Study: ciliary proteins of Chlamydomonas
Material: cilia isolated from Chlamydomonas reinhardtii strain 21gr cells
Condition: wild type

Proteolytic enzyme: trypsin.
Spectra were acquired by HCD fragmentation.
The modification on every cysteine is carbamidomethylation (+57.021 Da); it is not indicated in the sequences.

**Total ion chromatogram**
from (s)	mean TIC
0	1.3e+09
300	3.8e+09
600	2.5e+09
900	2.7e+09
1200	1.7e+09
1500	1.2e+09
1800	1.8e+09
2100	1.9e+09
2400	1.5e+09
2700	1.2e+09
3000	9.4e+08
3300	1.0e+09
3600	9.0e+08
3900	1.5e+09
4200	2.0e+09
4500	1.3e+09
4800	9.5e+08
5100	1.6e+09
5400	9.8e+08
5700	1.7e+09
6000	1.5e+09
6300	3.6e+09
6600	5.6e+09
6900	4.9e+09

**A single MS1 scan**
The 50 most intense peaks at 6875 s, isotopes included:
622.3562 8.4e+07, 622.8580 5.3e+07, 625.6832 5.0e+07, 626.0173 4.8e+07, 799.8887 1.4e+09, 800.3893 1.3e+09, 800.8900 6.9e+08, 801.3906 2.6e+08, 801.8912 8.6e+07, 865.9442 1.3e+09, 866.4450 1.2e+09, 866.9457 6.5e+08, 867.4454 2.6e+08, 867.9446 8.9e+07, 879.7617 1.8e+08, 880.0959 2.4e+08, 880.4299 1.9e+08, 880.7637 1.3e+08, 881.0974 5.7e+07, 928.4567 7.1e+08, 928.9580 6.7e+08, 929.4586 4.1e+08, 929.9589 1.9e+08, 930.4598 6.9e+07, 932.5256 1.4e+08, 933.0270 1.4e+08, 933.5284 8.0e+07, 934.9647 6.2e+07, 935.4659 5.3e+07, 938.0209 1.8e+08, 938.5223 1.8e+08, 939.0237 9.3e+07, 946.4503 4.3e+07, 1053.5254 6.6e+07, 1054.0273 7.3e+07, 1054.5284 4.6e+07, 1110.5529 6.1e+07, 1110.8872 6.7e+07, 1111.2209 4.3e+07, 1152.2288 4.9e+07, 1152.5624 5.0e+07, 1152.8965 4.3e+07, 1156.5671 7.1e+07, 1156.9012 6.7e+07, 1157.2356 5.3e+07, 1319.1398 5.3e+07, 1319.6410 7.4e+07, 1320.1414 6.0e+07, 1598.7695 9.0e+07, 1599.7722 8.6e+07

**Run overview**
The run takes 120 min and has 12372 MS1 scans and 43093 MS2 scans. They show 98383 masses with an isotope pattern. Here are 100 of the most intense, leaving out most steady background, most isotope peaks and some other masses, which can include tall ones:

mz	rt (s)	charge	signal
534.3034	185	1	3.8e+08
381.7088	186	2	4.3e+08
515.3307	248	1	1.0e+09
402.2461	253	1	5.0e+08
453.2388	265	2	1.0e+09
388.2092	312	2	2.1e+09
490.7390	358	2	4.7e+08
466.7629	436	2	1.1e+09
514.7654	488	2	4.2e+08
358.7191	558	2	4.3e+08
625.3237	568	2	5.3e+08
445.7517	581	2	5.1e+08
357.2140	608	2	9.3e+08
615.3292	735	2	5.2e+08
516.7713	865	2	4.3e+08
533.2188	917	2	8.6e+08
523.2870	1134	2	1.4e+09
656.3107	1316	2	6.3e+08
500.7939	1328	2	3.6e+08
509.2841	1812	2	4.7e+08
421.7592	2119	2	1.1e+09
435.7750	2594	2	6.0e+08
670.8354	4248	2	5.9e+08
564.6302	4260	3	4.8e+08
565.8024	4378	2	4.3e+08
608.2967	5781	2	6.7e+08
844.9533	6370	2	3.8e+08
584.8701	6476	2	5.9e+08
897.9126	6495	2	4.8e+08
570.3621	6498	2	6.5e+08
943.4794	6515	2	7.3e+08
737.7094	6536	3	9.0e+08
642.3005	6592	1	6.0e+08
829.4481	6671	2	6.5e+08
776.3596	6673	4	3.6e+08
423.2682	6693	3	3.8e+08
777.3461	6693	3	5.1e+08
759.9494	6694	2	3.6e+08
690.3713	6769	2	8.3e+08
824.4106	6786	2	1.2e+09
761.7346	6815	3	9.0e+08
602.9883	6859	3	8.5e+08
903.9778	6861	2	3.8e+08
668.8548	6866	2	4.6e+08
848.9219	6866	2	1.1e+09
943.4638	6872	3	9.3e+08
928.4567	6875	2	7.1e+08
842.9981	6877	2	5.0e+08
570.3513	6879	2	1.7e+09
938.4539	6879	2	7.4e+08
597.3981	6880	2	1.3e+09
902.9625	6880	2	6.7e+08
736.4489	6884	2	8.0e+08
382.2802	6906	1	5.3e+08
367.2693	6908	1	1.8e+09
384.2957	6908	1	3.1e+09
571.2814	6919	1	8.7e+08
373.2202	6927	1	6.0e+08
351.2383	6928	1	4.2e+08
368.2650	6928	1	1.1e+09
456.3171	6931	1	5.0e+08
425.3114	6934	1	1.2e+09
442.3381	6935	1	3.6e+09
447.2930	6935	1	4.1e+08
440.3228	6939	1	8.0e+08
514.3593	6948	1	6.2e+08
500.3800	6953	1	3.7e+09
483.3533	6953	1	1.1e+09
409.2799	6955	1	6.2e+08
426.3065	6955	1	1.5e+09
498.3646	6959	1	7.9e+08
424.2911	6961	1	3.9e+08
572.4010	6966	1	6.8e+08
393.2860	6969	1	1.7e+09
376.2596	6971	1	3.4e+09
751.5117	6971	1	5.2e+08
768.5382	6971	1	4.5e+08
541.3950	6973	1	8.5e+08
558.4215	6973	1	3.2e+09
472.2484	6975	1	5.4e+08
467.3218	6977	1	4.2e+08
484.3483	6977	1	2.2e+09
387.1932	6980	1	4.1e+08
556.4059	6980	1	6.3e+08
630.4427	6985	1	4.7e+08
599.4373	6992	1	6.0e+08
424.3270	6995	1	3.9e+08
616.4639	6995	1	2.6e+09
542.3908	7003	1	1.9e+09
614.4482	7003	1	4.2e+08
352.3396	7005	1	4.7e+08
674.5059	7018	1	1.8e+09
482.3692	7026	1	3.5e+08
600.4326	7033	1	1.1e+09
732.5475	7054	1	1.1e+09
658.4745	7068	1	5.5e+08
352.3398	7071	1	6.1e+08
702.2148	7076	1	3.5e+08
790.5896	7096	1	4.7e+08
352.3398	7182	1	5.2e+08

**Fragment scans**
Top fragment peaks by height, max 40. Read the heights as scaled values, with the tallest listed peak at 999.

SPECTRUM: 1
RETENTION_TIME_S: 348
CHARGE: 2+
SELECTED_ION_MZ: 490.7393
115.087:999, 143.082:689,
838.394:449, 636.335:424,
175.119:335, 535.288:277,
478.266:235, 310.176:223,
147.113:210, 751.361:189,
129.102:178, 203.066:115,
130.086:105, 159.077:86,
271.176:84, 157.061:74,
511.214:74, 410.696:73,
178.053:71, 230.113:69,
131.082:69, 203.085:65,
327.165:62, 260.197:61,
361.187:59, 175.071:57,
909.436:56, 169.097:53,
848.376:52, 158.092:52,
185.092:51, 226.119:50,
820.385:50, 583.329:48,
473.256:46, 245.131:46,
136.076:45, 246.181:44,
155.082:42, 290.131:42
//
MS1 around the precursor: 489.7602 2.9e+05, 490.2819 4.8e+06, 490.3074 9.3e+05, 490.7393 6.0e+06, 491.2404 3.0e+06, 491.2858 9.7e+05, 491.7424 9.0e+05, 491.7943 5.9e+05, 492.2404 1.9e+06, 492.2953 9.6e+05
Peptide call: AASDTGPAYK
Confidence: very strong, 99%
Assigned peaks: y1 at 147.113, y2 at 310.176, y4 at 478.266, y5 at 535.288, y6 at 636.335, y7 at 751.361, y8 at 838.394, y9 at 909.436, b2 at 143.082, b3 at 230.113, y1-H2O at 129.102, y1-NH3 at 130.086, y8-H2O at 820.385, y8-H2O^2 at 410.696, a2 at 115.087, AS-CO internal at 131.082, GP internal at 155.082, AS internal at 159.077, PA internal at 169.097, SD-CO internal at 175.071, SD internal at 203.066, GPA internal at 226.119, TGPA internal at 327.165, imm Y at 136.076

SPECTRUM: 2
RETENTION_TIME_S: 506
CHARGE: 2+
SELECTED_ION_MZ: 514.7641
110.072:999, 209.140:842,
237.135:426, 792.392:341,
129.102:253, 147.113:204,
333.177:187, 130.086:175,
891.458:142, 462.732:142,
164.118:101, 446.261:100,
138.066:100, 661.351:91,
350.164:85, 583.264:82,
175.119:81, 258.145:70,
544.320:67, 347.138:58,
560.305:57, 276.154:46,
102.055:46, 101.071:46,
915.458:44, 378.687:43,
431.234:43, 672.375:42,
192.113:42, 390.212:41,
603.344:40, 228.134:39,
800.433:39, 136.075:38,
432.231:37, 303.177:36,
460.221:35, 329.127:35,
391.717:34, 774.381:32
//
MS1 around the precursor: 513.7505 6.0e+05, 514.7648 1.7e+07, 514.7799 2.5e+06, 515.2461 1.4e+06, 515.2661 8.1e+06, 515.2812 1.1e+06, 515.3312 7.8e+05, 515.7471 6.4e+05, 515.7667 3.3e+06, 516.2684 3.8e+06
Peptide call: HVMTNLGEK
Confidence: very strong, 99%
Assigned peaks: y1 at 147.113, y2 at 276.154, y3 at 333.177, y4 at 446.261, y5 at 560.305, y6 at 661.351, y7 at 792.392, y8 at 891.458, b2 at 237.135, b5 at 583.264, y1-H2O at 129.102, y1-NH3 at 130.086, y2-H2O at 258.145, y7-H2O at 774.381, b3-H2O at 350.164, a2 at 209.140, NL internal at 228.134, MTN-H2O internal at 329.127, MTN internal at 347.138, MTNL internal at 460.221, imm E at 102.055, imm H at 110.072

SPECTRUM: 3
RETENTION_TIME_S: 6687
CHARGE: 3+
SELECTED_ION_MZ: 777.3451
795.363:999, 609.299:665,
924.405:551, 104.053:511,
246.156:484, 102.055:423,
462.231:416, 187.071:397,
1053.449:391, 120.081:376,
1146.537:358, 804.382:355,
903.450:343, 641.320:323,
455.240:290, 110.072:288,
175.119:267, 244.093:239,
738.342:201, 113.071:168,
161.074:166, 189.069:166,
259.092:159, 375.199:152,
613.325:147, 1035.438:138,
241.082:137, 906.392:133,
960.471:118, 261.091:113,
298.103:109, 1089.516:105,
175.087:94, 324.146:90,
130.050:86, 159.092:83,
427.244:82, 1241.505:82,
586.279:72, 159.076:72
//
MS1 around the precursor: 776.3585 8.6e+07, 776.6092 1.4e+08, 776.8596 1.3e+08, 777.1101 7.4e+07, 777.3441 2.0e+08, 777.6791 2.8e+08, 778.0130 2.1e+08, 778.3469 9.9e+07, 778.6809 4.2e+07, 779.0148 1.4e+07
Peptide call: AFVHWYVGEGMEEGEFSEAR
Confidence: very strong, 99%
Assigned peaks: y1 at 175.119, y2 at 246.156, y3 at 375.199, y4 at 462.231, y5 at 609.299, y6 at 738.342, y7 at 795.363, y8 at 924.405, y9 at 1053.449, y11 at 1241.505, b4 at 455.240, b5 at 641.320, b6 at 804.382, b7 at 903.450, b8 at 960.471, b9 at 1089.516, b10 at 1146.537, y8-H2O at 906.392, y9-H2O at 1035.438, a4 at 427.244, a5 at 613.325, GE-CO internal at 159.076, GM-CO internal at 161.074, GE internal at 187.071, GM internal at 189.069, EE-H2O internal at 241.082, GEG internal at 244.093, EE internal at 259.092, ME internal at 261.091, HW internal at 324.146, VHWY internal at 586.279, imm E at 102.055, imm M at 104.053, imm H at 110.072, imm F at 120.081, imm W at 159.092

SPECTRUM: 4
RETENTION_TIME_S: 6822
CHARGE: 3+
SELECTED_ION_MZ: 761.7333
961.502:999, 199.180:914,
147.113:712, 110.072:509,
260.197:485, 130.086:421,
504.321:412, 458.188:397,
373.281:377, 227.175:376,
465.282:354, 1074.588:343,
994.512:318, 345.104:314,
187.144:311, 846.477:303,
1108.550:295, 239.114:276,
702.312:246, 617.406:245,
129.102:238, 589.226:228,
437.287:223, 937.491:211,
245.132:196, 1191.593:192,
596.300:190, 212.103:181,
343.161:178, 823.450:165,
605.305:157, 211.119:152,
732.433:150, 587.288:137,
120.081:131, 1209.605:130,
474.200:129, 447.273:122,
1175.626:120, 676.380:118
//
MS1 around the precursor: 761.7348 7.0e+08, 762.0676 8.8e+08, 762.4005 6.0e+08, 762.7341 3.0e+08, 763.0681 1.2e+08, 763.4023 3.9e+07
Peptide call: IITHPNFNGNTLDNDIMLIK
Confidence: very strong, 99%
Assigned peaks: y1 at 147.113, y2 at 260.197, y3 at 373.281, y3^2 at 187.144, y4 at 504.321, y5 at 617.406, y6 at 732.433, y7 at 846.477, y8 at 961.502, y9 at 1074.588, y10 at 1175.626, b2 at 227.175, b4 at 465.282, b6 at 676.380, b7 at 823.450, b8 at 937.491, b9 at 994.512, b10 at 1108.550, b11 at 1209.605, b11^2 at 605.305, y1-H2O at 129.102, y1-NH3 at 130.086, b4-H2O at 447.273, b11-H2O at 1191.593, b11-H2O^2 at 596.300, a2 at 199.180, a4 at 437.287, TH-CO internal at 211.119, PN internal at 212.103, TH internal at 239.114, IM internal at 245.132, LDN internal at 343.161, DND internal at 345.104, LDND internal at 458.188, NDIM internal at 474.200, imm H at 110.072, imm F at 120.081

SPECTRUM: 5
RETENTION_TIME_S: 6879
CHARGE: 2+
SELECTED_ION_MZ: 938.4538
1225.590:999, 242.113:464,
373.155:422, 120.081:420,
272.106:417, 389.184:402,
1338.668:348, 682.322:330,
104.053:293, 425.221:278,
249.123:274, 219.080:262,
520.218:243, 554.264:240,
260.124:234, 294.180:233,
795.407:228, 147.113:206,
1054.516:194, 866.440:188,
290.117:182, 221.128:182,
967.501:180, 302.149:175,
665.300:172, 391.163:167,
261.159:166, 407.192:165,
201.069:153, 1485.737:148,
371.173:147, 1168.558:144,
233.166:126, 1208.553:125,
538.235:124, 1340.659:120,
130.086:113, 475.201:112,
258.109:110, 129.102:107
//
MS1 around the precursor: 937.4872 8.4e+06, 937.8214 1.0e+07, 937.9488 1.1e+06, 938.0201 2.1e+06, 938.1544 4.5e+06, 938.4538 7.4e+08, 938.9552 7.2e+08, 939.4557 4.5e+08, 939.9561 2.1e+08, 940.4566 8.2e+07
Peptide call: MSATFIGNSTAIQEMFK
Confidence: very strong, 99%
Assigned peaks: y1 at 147.113, y2 at 294.180, y3 at 425.221, y4 at 554.264, y5 at 682.322, y6 at 795.407, y7 at 866.440, y8 at 967.501, y9 at 1054.516, y10 at 1168.558, y11 at 1225.590, y12 at 1338.668, y13 at 1485.737, b2 at 219.080, b3 at 290.117, b4 at 391.163, b5 at 538.235, y1-H2O at 129.102, y1-NH3 at 130.086, y5-NH3 at 665.300, y11-NH3 at 1208.553, b2-H2O at 201.069, b3-H2O at 272.106, b4-H2O at 373.155, b5-H2O at 520.218, TF-CO internal at 221.128, FI-CO internal at 233.166, SAT-H2O internal at 242.113, TF internal at 249.123, QE internal at 258.109, SAT internal at 260.124, FI internal at 261.159, SATF internal at 407.192, imm M at 104.053, imm F at 120.081

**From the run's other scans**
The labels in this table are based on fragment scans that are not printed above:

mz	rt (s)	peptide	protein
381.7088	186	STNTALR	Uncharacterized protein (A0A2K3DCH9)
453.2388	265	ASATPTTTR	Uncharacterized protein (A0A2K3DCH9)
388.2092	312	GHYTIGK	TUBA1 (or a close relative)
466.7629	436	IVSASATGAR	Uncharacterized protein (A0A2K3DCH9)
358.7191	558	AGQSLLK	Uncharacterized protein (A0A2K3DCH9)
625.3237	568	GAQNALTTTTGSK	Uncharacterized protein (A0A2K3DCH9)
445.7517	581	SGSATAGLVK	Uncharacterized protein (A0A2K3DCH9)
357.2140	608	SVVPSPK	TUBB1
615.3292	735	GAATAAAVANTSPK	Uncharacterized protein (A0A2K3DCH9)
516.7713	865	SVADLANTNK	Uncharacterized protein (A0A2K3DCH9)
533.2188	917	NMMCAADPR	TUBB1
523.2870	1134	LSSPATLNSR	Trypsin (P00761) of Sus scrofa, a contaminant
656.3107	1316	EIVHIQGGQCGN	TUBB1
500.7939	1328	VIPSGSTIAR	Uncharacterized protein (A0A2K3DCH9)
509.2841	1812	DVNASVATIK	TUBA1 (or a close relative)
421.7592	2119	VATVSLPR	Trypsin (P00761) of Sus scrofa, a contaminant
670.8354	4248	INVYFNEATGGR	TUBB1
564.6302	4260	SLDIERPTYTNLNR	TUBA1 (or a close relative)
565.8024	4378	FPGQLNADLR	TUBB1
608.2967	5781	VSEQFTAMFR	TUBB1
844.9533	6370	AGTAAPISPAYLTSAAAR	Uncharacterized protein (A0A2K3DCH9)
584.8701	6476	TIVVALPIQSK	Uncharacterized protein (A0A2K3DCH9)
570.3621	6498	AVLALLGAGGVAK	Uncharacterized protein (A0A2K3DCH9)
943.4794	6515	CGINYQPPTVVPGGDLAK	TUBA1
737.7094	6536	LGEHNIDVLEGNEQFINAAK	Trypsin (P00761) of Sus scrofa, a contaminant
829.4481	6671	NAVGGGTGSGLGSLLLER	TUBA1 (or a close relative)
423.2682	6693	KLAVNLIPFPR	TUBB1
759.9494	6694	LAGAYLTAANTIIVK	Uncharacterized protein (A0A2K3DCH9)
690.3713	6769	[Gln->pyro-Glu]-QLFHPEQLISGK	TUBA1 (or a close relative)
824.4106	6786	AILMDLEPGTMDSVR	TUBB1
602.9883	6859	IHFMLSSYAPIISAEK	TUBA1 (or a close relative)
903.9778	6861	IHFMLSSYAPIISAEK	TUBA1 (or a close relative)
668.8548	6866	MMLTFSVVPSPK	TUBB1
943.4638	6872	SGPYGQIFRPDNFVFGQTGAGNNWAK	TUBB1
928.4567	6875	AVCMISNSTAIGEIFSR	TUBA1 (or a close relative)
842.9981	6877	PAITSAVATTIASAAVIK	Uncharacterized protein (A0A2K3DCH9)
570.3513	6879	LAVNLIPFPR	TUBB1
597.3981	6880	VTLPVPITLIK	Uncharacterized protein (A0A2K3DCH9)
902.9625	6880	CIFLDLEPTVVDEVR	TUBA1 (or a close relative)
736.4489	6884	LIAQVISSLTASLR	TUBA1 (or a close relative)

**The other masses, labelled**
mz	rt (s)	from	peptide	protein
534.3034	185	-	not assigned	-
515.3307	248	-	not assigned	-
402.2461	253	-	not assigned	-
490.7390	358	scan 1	AASDTGPAYK	Uncharacterized protein (A0A2K3DCH9)
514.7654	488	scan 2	HVMTNLGEK	Calmodulin (P04352)
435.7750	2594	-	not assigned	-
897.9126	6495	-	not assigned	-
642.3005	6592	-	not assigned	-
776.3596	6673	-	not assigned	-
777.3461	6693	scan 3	AFVHWYVGEGMEEGEFSEAR	TUBA1 (or a close relative)
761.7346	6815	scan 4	IITHPNFNGNTLDNDIMLIK	Trypsin (P00761) of Sus scrofa, a contaminant
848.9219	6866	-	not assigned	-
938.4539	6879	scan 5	MSATFIGNSTAIQEMFK	TUBB1
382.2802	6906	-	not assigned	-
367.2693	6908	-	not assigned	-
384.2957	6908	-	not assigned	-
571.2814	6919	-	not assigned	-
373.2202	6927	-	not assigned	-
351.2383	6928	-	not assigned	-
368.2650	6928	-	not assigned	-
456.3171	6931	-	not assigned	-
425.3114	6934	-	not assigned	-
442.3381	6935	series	likely a PEG-type polymer or detergent, in a series with steps of C2H4O	-
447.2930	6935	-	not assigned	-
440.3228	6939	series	likely a PEG-type polymer or detergent, in a series with steps of C2H4O	-
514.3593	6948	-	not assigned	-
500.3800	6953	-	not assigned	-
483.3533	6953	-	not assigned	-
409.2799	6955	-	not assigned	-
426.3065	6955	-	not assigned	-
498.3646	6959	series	likely a PEG-type polymer or detergent, in a series with steps of C2H4O	-
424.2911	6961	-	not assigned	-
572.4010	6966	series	likely a PEG-type polymer or detergent, in a series with steps of C2H4O	-
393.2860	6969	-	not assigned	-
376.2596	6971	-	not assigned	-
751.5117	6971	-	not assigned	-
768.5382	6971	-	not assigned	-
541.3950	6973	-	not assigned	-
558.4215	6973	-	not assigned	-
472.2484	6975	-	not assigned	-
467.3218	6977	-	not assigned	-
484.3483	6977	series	likely a PEG-type polymer or detergent, in a series with steps of C2H4O	-
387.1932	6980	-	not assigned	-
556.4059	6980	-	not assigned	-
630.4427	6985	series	likely a PEG-type polymer or detergent, in a series with steps of C2H4O	-
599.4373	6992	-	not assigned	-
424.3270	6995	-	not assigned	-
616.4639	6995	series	likely a PEG-type polymer or detergent, in a series with steps of C2H4O	-
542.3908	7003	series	likely a PEG-type polymer or detergent, in a series with steps of C2H4O	-
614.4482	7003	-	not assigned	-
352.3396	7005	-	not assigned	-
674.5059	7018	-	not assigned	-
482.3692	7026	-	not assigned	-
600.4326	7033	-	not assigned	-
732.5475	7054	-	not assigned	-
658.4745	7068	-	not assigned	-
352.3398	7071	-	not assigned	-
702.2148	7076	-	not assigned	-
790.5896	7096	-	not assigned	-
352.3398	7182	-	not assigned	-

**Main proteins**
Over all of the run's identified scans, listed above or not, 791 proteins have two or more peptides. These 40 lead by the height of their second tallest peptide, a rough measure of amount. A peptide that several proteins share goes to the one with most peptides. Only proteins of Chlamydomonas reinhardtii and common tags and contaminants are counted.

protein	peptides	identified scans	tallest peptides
Tubulin beta-1/beta-2 chain (TUBB1, P04690)	83	454	1.7e+09 1.3e+09 1.2e+09
Uncharacterized protein (CHLRE_09g392867v5, A0A2K3DCH9)	251	951	1.3e+09 1.1e+09 1.0e+09
Trypsin (P00761, Sus scrofa), a common contaminant	20	76	1.4e+09 1.1e+09 9.0e+08
Tubulin alpha-1 chain (TUBA1, P09204)	69	302	2.1e+09 8.5e+08 8.3e+08
RIB72 protein (CHLRE_02g091700v5, Q8LKK4)	32	98	1.5e+08 1.2e+08 6.5e+07
adenylate kinase (CHLRE_01g029750v5, A0A2K3E6L7)	24	71	1.7e+08 1.2e+08 4.9e+07
phosphopyruvate hydratase (CHLRE_12g513200v5, A8JH98)	17	64	1.3e+08 1.0e+08 7.8e+07
Calmodulin (P04352)	13	53	4.2e+08 9.7e+07 7.8e+07
Keratin, type II cytoskeletal 1 (KRT1, P04264, Homo sapiens), a common contaminant	41	131	1.1e+08 8.6e+07 8.3e+07
Flagellar associated protein (CHLRE_14g614850v5, A0A2K3CXH6)	96	314	1.4e+08 8.5e+07 8.1e+07
Sperm-associated antigen 6 (CHLRE_09g394251v5, A0A2K3DEG1)	20	71	1.0e+08 8.4e+07 3.5e+07
Fungal lipase-type domain-containing protein (CHLRE_09g390615v5, A0A2K3DE56)	34	140	9.4e+07 8.2e+07 7.7e+07
Elongation factor Tu, chloroplastic (CHLRE_12g498600v5, A0A2K3D3E1)	34	119	8.4e+07 7.7e+07 5.4e+07
Cilia- and flagella-associated protein 52 (CFAP52, A8ILK1)	29	104	9.2e+07 7.5e+07 7.0e+07
Tyrosine-protein kinase ephrin type A/B receptor-like domain-containing protein (CHLRE_16g650600v5, A8J9H7)	56	160	7.4e+07 7.0e+07 6.6e+07
Keratin, type I cytoskeletal 9 (KRT9, P35527, Homo sapiens), a common contaminant	27	96	1.2e+08 7.0e+07 6.3e+07
Tektin (CHLREDRAFT_24358, A8J8F6)	15	49	8.8e+07 6.7e+07 6.4e+07
Phototropin (PHOT, Q8LPD9)	22	78	1.7e+08 6.6e+07 5.8e+07
EF-hand domain-containing protein (CHLRE_10g466650v5, A8I1S7)	21	88	7.6e+07 6.5e+07 4.1e+07
Uncharacterized protein (CHLRE_10g424250v5, A8ICC1)	19	57	7.4e+07 6.5e+07 6.3e+07
Radial spoke head protein 9 homolog (RSP9, Q27YU5)	14	48	8.2e+07 6.4e+07 4.9e+07
Dynein alpha chain, flagellar outer arm (ODA11, Q39610)	173	529	7.5e+07 6.1e+07 4.5e+07
Protein Flattop homolog (CFAP126, A8IVJ1)	10	37	1.0e+08 6.1e+07 5.1e+07
ADP-ribosylation factor (CHLRE_02g142687v5, A8IL29)	8	28	9.5e+07 6.1e+07 3.6e+07
Cilia- and flagella-associated protein 77 (CFAP77, A8IB22)	19	75	9.8e+07 5.3e+07 3.6e+07
Uncharacterized protein (CHLRE_02g142126v5, A8JDK1)	12	51	9.1e+07 5.2e+07 3.6e+07
Dynein 8 kDa light chain, flagellar outer arm (Q39580)	6	16	8.4e+07 4.8e+07 6.7e+06
PAS domain-containing protein (CHLRE_08g362100v5, A0A2K3DGM5)	56	149	5.1e+07 4.7e+07 4.5e+07
Uncharacterized protein (CHLRE_12g531800v5, A8IVW2)	20	74	1.1e+08 4.7e+07 2.5e+07
Dynein beta chain, flagellar outer arm (ODA4, Q39565)	182	523	5.1e+07 4.6e+07 4.3e+07
Flagellar radial spoke protein 1 (RSP1, Q27YU0)	32	71	7.0e+07 4.6e+07 3.2e+07
Pherophorin domain-containing protein (CHLRE_06g258800v5, A0A2K3DMI5)	22	61	4.6e+07 4.6e+07 3.8e+07
Uncharacterized protein (CHLRE_06g261900v5, A8HXB8)	15	53	7.7e+07 4.6e+07 2.5e+07
Flagellar protofilament ribbon protein (RIB43a, Q9M6B0)	18	52	5.8e+07 4.6e+07 3.4e+07
Outer dynein arm protein 1 (ODA1, A8JF70)	22	49	7.8e+07 4.6e+07 4.4e+07
Cilia- and flagella-associated protein 20 (CFAP20, A8IU92)	16	52	6.7e+07 4.1e+07 3.7e+07
Uncharacterized protein (CHLRE_02g090050v5, A0A2K3E167)	5	14	5.1e+07 4.0e+07 2.7e+07
Dynein, 78 kDa intermediate chain, flagellar outer arm (ODA9, Q39578)	26	60	4.8e+07 3.9e+07 2.7e+07
Parkin-co-regulated gene product (PACRG, B1B601)	15	54	1.3e+08 3.8e+07 3.2e+07
Uncharacterized protein (CHLRE_10g450450v5, A0A2K3DB52)	17	52	8.0e+07 3.7e+07 3.5e+07